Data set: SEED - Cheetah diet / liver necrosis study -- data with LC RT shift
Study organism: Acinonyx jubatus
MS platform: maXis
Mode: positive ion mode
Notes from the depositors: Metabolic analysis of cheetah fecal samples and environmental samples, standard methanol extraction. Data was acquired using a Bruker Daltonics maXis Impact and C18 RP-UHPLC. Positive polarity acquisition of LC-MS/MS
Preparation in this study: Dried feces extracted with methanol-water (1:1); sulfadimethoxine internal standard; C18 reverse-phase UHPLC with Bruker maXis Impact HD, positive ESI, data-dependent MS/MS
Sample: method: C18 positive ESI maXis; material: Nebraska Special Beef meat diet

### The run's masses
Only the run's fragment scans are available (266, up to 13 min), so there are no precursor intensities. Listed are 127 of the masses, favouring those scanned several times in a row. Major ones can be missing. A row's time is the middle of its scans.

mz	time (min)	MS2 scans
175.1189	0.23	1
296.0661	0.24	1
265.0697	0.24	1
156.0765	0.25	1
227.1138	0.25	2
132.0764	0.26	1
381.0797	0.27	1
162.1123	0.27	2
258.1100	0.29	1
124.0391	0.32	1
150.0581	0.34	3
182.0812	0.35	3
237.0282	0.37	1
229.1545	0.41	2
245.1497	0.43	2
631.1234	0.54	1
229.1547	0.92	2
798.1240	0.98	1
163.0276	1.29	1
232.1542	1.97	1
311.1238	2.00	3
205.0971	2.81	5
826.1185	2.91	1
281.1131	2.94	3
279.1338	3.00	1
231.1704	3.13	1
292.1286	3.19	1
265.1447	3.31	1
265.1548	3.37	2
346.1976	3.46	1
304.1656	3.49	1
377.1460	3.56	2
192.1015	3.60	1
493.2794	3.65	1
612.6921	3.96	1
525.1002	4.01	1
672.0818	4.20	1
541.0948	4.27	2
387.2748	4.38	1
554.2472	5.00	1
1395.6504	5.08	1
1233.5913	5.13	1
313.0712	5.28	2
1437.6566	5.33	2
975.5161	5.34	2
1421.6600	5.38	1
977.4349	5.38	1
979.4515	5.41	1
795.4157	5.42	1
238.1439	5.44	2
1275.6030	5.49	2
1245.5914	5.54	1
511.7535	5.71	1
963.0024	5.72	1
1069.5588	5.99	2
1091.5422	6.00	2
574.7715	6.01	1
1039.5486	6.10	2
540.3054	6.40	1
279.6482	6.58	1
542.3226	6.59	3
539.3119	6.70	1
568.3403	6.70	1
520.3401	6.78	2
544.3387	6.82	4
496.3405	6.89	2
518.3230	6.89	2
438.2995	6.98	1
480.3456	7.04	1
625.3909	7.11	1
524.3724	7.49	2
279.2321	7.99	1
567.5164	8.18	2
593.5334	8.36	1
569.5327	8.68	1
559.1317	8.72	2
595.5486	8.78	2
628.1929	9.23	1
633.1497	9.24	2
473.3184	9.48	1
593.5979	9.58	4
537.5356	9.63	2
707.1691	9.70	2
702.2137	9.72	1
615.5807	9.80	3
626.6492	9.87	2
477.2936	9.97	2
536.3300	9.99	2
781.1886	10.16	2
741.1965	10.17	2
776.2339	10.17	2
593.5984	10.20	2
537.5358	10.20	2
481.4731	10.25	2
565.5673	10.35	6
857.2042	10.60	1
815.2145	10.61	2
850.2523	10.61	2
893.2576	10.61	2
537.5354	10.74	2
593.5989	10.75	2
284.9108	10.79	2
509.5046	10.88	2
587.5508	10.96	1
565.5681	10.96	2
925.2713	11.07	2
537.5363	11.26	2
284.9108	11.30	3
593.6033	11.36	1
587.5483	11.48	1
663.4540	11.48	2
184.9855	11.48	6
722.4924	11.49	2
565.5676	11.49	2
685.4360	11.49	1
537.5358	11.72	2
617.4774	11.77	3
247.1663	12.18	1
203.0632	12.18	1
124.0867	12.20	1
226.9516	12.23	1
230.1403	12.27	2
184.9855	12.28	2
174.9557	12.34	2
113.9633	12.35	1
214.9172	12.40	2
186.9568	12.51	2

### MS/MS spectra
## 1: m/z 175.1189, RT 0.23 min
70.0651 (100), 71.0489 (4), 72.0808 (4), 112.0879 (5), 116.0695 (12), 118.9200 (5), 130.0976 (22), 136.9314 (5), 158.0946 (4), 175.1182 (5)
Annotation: [M+H]+ of C6H14N4O2, probably Arginine, NC(N)=NCCCC(N)C(=O)O.
Peak assignments: 70.0651 = C4H8N+ | 71.0489 = C4H7O+ | 72.0808 = C4H10N+ | 116.0695 = C5H10NO2+ | 130.0976 = C5H12N3O+ | 175.1182 = C6H15N4O2+ (precursor)
Ranked candidates for C6H14N4O2 [M+H]+: Arginine, NC(N)=NCCCC(N)C(=O)O, p=0.84 | not listed, p=0.16

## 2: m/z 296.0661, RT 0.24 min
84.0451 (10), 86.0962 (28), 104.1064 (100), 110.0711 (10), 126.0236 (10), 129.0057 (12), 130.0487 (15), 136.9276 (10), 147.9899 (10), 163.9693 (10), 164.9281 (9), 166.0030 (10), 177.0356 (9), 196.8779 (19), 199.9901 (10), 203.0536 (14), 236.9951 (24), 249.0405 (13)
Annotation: Tentatively Glycero-3-phosphocholine, C[N+](C)(C)CCOP(=O)([O-])OCC(O)CO (C8H20NO6P, [M+K]+).
Peak assignments: 84.0451 = C4H6NO+ | 86.0962 = C5H12N+ | 104.1064 = C5H14NO+ | 130.0487 = C5H8NO3+ | 166.0030 = C2H10KNO3P+
Ranked candidates for C8H20NO6P [M+K]+: Glycero-3-phosphocholine, C[N+](C)(C)CCOP(=O)([O-])OCC(O)CO, p=0.58 | not listed, p=0.42

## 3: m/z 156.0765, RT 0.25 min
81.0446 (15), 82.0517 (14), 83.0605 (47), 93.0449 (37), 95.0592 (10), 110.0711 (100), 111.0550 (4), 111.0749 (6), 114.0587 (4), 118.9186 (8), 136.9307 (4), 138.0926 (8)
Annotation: [M+H]+, C6H9N3O2, NC(Cc1cnc[nH]1)C(=O)O, histidine [level 2].
Peak assignments: 81.0446 = C4H5N2+ | 83.0605 = C4H7N2+ | 93.0449 = C5H5N2+ | 110.0711 = C5H8N3+ histidine immonium | 111.0550 = C5H7N2O+

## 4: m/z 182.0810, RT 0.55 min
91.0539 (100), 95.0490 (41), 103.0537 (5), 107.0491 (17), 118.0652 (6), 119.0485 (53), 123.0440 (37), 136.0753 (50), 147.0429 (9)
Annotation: Level 2: Tyrosine | C9H11NO3 | [M+H]+ | NC(Cc1ccc(O)cc1)C(=O)O.
Peak assignments: 91.0539 = C7H7+ benzyl/tropylium | 95.0490 = C6H7O+ | 103.0537 = C8H7+ | 107.0491 = C7H7O+ hydroxybenzyl | 118.0652 = C8H8N+ | 119.0485 = C8H7O+ | 123.0440 = C7H7O2+ | 136.0753 = C8H10NO+ tyrosine immonium | 147.0429 = C9H7O2+

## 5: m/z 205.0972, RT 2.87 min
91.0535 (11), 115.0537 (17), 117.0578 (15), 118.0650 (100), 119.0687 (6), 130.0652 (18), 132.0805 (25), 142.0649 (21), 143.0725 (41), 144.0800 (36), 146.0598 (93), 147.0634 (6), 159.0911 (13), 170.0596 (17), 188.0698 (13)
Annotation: Level 2: Tryptophan | C11H12N2O2 | [M+H]+ | NC(Cc1c[nH]c2ccccc12)C(=O)O.
Peak assignments: 91.0535 = C7H7+ | 115.0537 = C9H7+ | 117.0578 = C8H7N+• | 118.0650 = C8H8N+ | 130.0652 = C9H8N+ indolylmethyl (quinolinium) | 132.0805 = C9H10N+ | 142.0649 = C10H8N+ | 143.0725 = C10H9N+• | 144.0800 = C10H10N+ | 146.0598 = C9H8NO+ | 159.0911 = C10H11N2+ tryptophan immonium | 170.0596 = C11H8NO+ | 188.0698 = C11H10NO2+

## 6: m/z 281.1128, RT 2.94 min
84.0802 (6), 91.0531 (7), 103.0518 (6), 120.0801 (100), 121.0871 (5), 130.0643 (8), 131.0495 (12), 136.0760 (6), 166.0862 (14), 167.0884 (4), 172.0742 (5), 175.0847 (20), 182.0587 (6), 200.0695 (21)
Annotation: [M+H]+ of C13H16N2O5. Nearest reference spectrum Asp-Phe, NC(CC(=O)O)C(=O)NC(Cc1ccccc1)C(=O)O; the fit is partial, so an isomer is as likely.
Peak assignments: 91.0531 = C7H7+ | 120.0801 = C8H10N+ | 130.0643 = C9H8N+ | 131.0495 = C9H7O+ | 166.0862 = C9H12NO2+ | 182.0587 = C12H8NO+ | 200.0695 = C12H10NO2+

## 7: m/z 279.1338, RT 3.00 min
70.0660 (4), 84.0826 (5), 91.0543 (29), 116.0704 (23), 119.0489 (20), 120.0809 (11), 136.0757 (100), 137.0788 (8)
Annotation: [M+H]+ of C14H18N2O4. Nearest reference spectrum tyrosyl-proline, c1(CC(N)C(=O)N2CCCC2C(=O)O)ccc(O)cc1; the fit is partial, so an isomer is as likely.
Peak assignments: 91.0543 = C7H7+ | 116.0704 = C5H10NO2+ | 119.0489 = C8H7O+ | 120.0809 = C8H10N+ | 136.0757 = C8H10NO+

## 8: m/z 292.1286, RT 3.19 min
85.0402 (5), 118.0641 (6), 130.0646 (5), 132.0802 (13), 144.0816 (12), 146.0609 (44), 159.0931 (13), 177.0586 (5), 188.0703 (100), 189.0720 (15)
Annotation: Tentatively NC(CO)C(=O)NC(Cc1c[nH]c2ccccc12)C(=O)O or a related isomer (C14H17N3O4, [M+H]+).
Peak assignments: 85.0402 = C3H5N2O+ | 118.0641 = C8H8N+ | 130.0646 = C9H8N+ | 132.0802 = C9H10N+ | 188.0703 = C11H10NO2+
Ranked candidates for C14H17N3O4 [M+H]+: NC(CO)C(=O)NC(Cc1c[nH]c2ccccc12)C(=O)O, p=0.39 | not listed, p=0.61

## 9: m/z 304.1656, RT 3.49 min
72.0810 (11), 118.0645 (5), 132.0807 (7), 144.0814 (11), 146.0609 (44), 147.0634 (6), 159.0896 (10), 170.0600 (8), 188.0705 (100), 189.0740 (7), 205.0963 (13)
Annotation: Tentatively Val-trp, CC(C)C(N)C(=O)NC(Cc1c[nH]c2ccccc12)C(=O)O or a related isomer (C16H21N3O3, [M+H]+).
Peak assignments: 72.0810 = C4H10N+ | 118.0645 = C8H8N+ | 132.0807 = C9H10N+ | 144.0814 = C10H10N+ | 170.0600 = C11H8NO+ | 188.0705 = C11H10NO2+ | 205.0963 = C11H13N2O2+

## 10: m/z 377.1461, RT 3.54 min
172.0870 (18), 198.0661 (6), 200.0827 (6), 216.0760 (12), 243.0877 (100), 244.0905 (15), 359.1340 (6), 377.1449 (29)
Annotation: Putatively Riboflavin (C17H20N4O6, [M+H]+): O=c1nc2n(CC(O)C(O)C(O)CO)c3cc(C)c(C)cc3nc-2c(=O)[nH]1.
Peak assignments: 172.0870 = C10H10N3+ | 198.0661 = C11H8N3O+ | 243.0877 = C12H11N4O2+ | 359.1340 = C17H19N4O5+ | 377.1449 = C17H21N4O6+ (precursor)

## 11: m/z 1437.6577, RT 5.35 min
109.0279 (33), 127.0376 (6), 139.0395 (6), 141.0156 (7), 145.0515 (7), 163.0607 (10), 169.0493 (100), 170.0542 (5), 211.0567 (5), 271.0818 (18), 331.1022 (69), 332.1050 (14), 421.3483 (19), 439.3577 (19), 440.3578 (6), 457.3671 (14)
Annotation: [M+H]+ of C67H104O33. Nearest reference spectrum soyasaponin Ab, CC(=O)OCC1OC(OC2C(O)COC(OC3C(O)C(C)(C)CC4C5=CCC6C7(C)CCC(OC8OC(C(=O)O)C(O)C(O)C8OC8OC(CO)C(O)C(O)C8OC8OC(CO)C(O)C(O)C8O)C(C)(CO)C7CCC6(C)C5(C)CCC43C)C2O)C(OC(C)=O)C(OC(C)=O)C1OC(C)=O; the fit is partial, so an isomer is as likely.

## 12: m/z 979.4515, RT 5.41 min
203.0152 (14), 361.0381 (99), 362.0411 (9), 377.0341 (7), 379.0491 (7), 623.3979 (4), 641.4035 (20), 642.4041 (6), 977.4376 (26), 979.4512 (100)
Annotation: [M+Na]+ of C47H72O20; probably Betavulgaroside III, CC1(C)CCC2(C(=O)OC3OC(CO)C(O)C(O)C3O)CCC3(C)C(=CCC4C5(C)CCC(OC6OC(C(=O)O)C(O)C(OC(OCC(=O)O)C(O)C(=O)O)C6O)C(C)(C)C5CCC43C)C2C1 or a near isomer. Class: Prenol lipids.
Peak assignments: 203.0152 = C5H8NaO7+ | 979.4512 = C47H72NaO20+ (precursor)

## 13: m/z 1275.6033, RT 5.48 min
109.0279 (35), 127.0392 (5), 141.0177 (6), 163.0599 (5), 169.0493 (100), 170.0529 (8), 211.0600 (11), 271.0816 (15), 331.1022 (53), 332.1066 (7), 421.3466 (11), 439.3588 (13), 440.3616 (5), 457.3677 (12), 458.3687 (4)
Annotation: [M+H]+ of C61H94O28; probably Soyasaponin Af, CC(=O)OCC1OC(OC2C(O)COC(OC3C(O)C(C)(C)CC4C5=CCC6C7(C)CCC(OC8OC(C(=O)O)C(O)C(O)C8OC8OC(CO)C(O)C(O)C8O)C(C)(CO)C7CCC6(C)C5(C)CCC43C)C2O)C(OC(C)=O)C(OC(C)=O)C1OC(C)=O or a near isomer.
Peak assignments: 109.0279 = C6H5O2+ | 127.0392 = C6H7O3+ | 141.0177 = C6H5O4+ | 163.0599 = C6H11O5+ | 169.0493 = C8H9O4+ | 211.0600 = C10H11O5+ | 271.0816 = C12H15O7+ | 331.1022 = C14H19O9+ | 421.3466 = C30H45O+ | 457.3677 = C30H49O3+

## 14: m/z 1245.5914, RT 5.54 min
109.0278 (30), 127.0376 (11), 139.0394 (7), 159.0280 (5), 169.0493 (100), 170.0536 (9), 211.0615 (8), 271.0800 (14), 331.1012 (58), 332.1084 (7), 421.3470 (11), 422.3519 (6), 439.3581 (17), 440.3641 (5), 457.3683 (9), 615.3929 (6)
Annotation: Tentatively Soyasaponin Ah, CC(=O)OCC1OC(OC2C(O)COC(OC3C(O)C(C)(C)CC4C5=CCC6C7(C)CCC(OC8OC(C(=O)O)C(O)C(O)C8OC8OCC(O)C(O)C8O)C(C)(CO)C7CCC6(C)C5(C)CCC43C)C2O)C(OC(C)=O)C(OC(C)=O)C1OC(C)=O or a related isomer (C60H92O27, [M+H]+).
Peak assignments: 109.0278 = C6H5O2+ | 139.0394 = C7H7O3+ | 159.0280 = C6H7O5+ | 169.0493 = C8H9O4+ | 271.0800 = C12H15O7+ | 331.1012 = C14H19O9+ | 421.3470 = C30H45O+ | 439.3581 = C30H47O2+ | 457.3683 = C30H49O3+

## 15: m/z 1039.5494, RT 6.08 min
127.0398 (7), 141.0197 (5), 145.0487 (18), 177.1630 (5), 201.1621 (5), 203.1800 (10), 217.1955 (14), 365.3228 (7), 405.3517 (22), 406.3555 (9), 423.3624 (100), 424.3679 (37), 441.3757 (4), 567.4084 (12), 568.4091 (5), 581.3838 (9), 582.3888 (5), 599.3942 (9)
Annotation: [M+H]+ of C53H82O20; probably 3-Rha(1-2)Ara(1-2)GluA-22-DDMP Soyasaponenol B (NMR), CC1=C(O)C(=O)CC(OC2CC(C)(C)CC3C4=CCC5C6(C)CCC(OC7OC(C(=O)O)C(O)C(O)C7OC7OCC(O)C(O)C7OC7OC(C)C(O)C(O)C7O)C(C)(CO)C6CCC5(C)C4(C)CCC23C)O1 or a near isomer.
Peak assignments: 145.0487 = C6H9O4+ | 177.1630 = C13H21+ | 203.1800 = C15H23+ | 217.1955 = C16H25+ | 405.3517 = C30H45+ | 423.3624 = C30H47O+ | 581.3838 = C36H53O6+ | 599.3942 = C36H55O7+

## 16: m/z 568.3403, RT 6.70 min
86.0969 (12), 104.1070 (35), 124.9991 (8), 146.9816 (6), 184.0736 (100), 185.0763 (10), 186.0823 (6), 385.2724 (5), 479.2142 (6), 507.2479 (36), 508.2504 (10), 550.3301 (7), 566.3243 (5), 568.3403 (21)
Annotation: Probably LPC 22:6, C30H50NO7P, as [M+H]+.
Peak assignments: 86.0969 = C5H12N+ | 104.1070 = C5H14NO+ | 124.9991 = C2H6O4P+ | 184.0736 = C5H15NO4P+ | 550.3301 = C30H49NO6P+ | 568.3403 = C30H51NO7P+ (precursor)

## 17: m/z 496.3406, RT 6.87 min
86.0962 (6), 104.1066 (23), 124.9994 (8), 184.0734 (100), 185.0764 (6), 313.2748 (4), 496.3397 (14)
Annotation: lysophosphatidylcholine; LPC 16:0; C24H50NO7P; [M+H]+. The spectrum gives chain length, not branching or attachment site.
Peak assignments: 86.0962 = C5H12N+ | 104.1066 = C5H14NO+ | 124.9994 = C2H6O4P+ | 184.0734 = C5H15NO4P+ | 313.2748 = C19H37O3+ | 496.3397 = C24H51NO7P+ (precursor)

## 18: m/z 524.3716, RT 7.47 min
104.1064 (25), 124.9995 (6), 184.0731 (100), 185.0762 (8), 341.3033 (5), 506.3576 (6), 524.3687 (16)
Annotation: Fragments are those of a lysophosphatidylcholine. Mass fits LPC 18:0, C26H54NO7P, as [M+H]+. The spectrum gives chain length, not branching or attachment site.
Peak assignments: 104.1064 = C5H14NO+ | 124.9995 = C2H6O4P+ | 184.0731 = C5H15NO4P+ | 341.3033 = C21H41O3+ | 506.3576 = C26H53NO6P+ | 524.3687 = C26H55NO7P+ (precursor)

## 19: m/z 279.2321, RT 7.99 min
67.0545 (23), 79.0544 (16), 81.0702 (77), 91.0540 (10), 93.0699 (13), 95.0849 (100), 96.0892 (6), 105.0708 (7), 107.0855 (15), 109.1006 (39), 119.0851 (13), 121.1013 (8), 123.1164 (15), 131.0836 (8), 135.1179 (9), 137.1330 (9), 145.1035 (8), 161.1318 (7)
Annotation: Probably FA 18:3, C18H30O2, as [M+H]+.
Peak assignments: 67.0545 = C5H7+ | 79.0544 = C6H7+ | 81.0702 = C6H9+ | 91.0540 = C7H7+ | 93.0699 = C7H9+ | 95.0849 = C7H11+ | 107.0855 = C8H11+ | 109.1006 = C8H13+ | 119.0851 = C9H11+ | 121.1013 = C9H13+ | 123.1164 = C9H15+ | 137.1330 = C10H17+ | 161.1318 = C12H17+

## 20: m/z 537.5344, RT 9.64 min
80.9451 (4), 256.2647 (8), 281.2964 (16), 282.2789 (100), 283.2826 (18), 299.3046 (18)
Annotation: Tentatively N-[2-(hexadecanoylamino)ethyl]hexadecanamide, CCCCCCCCCCCCCCCC(=O)NCCNC(=O)CCCCCCCCCCCCCCC or a related isomer (C34H68N2O2, [M+H]+).
Peak assignments: 282.2789 = C18H36NO+ | 299.3046 = C18H39N2O+

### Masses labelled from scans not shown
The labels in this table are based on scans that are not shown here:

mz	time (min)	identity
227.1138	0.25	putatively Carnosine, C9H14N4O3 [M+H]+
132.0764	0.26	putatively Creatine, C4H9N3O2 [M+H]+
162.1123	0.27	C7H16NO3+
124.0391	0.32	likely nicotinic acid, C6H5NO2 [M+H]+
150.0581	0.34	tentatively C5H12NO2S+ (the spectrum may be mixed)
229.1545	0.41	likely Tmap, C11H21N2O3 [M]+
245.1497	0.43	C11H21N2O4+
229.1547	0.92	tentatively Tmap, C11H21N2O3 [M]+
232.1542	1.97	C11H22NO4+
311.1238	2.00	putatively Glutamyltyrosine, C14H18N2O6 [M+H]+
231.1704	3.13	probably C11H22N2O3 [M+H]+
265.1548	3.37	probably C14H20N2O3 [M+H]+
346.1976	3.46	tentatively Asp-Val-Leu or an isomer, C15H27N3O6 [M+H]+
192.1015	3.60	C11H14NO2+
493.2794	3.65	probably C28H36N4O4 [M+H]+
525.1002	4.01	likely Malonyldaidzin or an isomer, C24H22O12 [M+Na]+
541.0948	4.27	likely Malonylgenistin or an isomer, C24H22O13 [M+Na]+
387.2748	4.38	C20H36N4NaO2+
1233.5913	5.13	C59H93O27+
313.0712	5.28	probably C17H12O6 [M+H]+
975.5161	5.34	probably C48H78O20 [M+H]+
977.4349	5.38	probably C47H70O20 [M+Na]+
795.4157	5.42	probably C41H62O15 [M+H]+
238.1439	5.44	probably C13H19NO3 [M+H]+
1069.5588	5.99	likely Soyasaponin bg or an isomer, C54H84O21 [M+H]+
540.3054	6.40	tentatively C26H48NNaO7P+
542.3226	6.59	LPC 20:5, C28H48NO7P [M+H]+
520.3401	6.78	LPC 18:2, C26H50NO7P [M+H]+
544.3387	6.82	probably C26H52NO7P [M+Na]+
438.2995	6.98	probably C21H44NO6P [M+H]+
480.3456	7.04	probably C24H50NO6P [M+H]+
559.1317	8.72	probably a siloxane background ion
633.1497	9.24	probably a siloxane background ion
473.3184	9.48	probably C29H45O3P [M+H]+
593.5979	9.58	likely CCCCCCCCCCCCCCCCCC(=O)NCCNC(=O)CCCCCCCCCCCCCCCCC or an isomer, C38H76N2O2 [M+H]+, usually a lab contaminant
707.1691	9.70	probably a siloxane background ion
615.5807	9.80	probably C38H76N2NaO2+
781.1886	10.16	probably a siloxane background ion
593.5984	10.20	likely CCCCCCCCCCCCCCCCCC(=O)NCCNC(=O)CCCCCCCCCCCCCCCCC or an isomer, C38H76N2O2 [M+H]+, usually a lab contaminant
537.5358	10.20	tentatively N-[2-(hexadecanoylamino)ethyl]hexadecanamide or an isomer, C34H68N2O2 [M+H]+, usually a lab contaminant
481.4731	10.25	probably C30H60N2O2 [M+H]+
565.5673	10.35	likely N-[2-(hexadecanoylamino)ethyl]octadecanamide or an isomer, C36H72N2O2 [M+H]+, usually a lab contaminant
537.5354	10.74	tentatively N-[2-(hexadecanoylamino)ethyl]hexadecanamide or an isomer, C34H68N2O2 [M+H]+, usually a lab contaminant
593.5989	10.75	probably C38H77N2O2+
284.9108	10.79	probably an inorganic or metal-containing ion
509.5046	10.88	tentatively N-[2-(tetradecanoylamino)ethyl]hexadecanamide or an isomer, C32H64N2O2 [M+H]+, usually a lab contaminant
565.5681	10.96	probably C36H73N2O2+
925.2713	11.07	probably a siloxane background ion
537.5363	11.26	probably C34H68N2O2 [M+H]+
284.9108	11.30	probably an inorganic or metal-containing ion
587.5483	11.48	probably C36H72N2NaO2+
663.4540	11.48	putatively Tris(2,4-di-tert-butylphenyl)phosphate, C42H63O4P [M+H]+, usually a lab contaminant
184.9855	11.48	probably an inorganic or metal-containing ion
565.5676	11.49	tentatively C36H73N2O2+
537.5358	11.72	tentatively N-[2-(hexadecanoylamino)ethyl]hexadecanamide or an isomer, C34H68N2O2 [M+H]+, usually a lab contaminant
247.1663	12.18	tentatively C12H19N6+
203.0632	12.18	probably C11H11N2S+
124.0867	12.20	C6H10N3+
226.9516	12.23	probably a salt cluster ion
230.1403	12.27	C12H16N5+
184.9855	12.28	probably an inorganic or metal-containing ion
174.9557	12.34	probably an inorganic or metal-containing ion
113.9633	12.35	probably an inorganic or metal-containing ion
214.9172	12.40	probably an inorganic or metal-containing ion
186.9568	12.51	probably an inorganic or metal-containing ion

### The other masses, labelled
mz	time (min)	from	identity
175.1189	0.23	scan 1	likely Arginine, C6H14N4O2 [M+H]+
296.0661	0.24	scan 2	tentatively Glycero-3-phosphocholine, C8H20NO6P [M+K]+
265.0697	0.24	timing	probably [M+K]+ of the molecule that gives 227.1138 (putatively Carnosine)
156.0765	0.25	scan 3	putatively histidine, C6H9N3O2 [M+H]+
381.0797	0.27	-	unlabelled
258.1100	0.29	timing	probably [M+H]+ of the molecule that gives 296.0661 (tentatively Glycero-3-phosphocholine)
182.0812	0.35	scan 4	putatively Tyrosine, C9H11NO3 [M+H]+
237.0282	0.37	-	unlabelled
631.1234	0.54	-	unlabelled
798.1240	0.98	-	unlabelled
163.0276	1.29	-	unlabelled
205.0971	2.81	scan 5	putatively Tryptophan, C11H12N2O2 [M+H]+
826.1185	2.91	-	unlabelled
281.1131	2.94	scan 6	tentatively Asp-Phe or an isomer, C13H16N2O5 [M+H]+
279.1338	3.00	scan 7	tentatively tyrosyl-proline or an isomer, C14H18N2O4 [M+H]+
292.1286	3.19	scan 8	tentatively NC(CO)C(=O)NC(Cc1c[nH]c2ccccc12)C(=O)O or an isomer, C14H17N3O4 [M+H]+
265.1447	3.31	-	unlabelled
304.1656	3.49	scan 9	tentatively Val-trp or an isomer, C16H21N3O3 [M+H]+
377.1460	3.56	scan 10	putatively Riboflavin, C17H20N4O6 [M+H]+
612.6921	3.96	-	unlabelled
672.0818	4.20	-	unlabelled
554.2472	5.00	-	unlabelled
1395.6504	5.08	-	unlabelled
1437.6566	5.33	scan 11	tentatively soyasaponin Ab or an isomer, C67H104O33 [M+H]+
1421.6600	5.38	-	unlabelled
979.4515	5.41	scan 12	likely Betavulgaroside III or an isomer, C47H72O20 [M+Na]+
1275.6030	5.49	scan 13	likely Soyasaponin Af or an isomer, C61H94O28 [M+H]+
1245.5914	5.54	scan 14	tentatively Soyasaponin Ah or an isomer, C60H92O27 [M+H]+
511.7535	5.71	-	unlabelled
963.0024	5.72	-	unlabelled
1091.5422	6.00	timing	probably [M+Na]+ of the molecule that gives 1069.5588 (likely Soyasaponin bg or an isomer)
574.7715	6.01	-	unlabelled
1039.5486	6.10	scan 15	likely 3-Rha(1-2)Ara(1-2)GluA-22-DDMP Soyasaponenol B (NMR) or an isomer, C53H82O20 [M+H]+
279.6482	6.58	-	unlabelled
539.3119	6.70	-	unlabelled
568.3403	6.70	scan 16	likely LPC 22:6, C30H50NO7P [M+H]+
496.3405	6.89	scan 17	LPC 16:0, C24H50NO7P [M+H]+
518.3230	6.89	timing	probably [M+Na]+ of the molecule that gives 496.3405 (LPC 16:0)
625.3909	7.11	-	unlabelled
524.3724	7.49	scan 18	LPC 18:0, C26H54NO7P [M+H]+
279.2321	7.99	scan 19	likely FA 18:3, C18H30O2 [M+H]+
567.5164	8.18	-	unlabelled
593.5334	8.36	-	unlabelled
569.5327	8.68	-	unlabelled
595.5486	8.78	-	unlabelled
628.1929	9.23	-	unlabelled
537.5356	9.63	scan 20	tentatively N-[2-(hexadecanoylamino)ethyl]hexadecanamide or an isomer, C34H68N2O2 [M+H]+, usually a lab contaminant
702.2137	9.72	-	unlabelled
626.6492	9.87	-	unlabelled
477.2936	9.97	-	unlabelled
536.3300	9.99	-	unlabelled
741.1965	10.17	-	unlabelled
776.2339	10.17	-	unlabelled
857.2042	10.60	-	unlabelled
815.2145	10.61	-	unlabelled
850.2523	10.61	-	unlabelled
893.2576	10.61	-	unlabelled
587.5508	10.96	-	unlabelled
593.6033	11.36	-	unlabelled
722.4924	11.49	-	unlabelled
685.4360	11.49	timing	probably [M+Na]+ of the molecule that gives 663.4540 (putatively Tris(2,4-di-tert-butylphenyl)phosphate), usually a lab contaminant
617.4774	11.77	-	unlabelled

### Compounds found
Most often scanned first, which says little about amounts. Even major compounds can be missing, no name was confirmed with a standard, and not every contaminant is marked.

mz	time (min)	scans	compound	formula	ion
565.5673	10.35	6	likely N-[2-(hexadecanoylamino)ethyl]octadecanamide or an isomer, usually a lab contaminant	C36H72N2O2	[M+H]+
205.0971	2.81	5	putatively Tryptophan	C11H12N2O2	[M+H]+
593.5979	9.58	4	likely CCCCCCCCCCCCCCCCCC(=O)NCCNC(=O)CCCCCCCCCCCCCCCCC or an isomer, usually a lab contaminant	C38H76N2O2	[M+H]+
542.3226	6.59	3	LPC 20:5	C28H48NO7P	[M+H]+
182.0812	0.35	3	putatively Tyrosine	C9H11NO3	[M+H]+
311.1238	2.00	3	putatively Glutamyltyrosine	C14H18N2O6	[M+H]+
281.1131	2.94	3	tentatively Asp-Phe or an isomer	C13H16N2O5	[M+H]+
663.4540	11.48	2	putatively Tris(2,4-di-tert-butylphenyl)phosphate, usually a lab contaminant	C42H63O4P	[M+H]+
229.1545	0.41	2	likely Tmap	C11H21N2O3	[M]+
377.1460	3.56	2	putatively Riboflavin	C17H20N4O6	[M+H]+
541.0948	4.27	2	likely Malonylgenistin or an isomer	C24H22O13	[M+Na]+
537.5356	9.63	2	tentatively N-[2-(hexadecanoylamino)ethyl]hexadecanamide or an isomer, usually a lab contaminant	C34H68N2O2	[M+H]+
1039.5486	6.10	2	likely 3-Rha(1-2)Ara(1-2)GluA-22-DDMP Soyasaponenol B (NMR) or an isomer	C53H82O20	[M+H]+
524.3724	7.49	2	LPC 18:0	C26H54NO7P	[M+H]+
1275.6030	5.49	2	likely Soyasaponin Af or an isomer	C61H94O28	[M+H]+
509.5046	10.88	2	tentatively N-[2-(tetradecanoylamino)ethyl]hexadecanamide or an isomer, usually a lab contaminant	C32H64N2O2	[M+H]+
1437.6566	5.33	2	tentatively soyasaponin Ab or an isomer	C67H104O33	[M+H]+
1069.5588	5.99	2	likely Soyasaponin bg or an isomer	C54H84O21	[M+H]+
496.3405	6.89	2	LPC 16:0	C24H50NO7P	[M+H]+
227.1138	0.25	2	putatively Carnosine	C9H14N4O3	[M+H]+
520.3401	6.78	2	LPC 18:2	C26H50NO7P	[M+H]+
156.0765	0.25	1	putatively histidine	C6H9N3O2	[M+H]+
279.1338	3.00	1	tentatively tyrosyl-proline or an isomer	C14H18N2O4	[M+H]+
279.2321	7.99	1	likely FA 18:3	C18H30O2	[M+H]+
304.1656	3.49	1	tentatively Val-trp or an isomer	C16H21N3O3	[M+H]+
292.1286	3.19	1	tentatively NC(CO)C(=O)NC(Cc1c[nH]c2ccccc12)C(=O)O or an isomer	C14H17N3O4	[M+H]+
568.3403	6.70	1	likely LPC 22:6	C30H50NO7P	[M+H]+
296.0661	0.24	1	tentatively Glycero-3-phosphocholine	C8H20NO6P	[M+K]+
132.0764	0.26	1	putatively Creatine	C4H9N3O2	[M+H]+
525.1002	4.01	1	likely Malonyldaidzin or an isomer	C24H22O12	[M+Na]+
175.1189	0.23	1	likely Arginine	C6H14N4O2	[M+H]+
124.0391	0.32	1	likely nicotinic acid	C6H5NO2	[M+H]+
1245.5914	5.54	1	tentatively Soyasaponin Ah or an isomer	C60H92O27	[M+H]+
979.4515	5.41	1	likely Betavulgaroside III or an isomer	C47H72O20	[M+Na]+
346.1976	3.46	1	tentatively Asp-Val-Leu or an isomer	C15H27N3O6	[M+H]+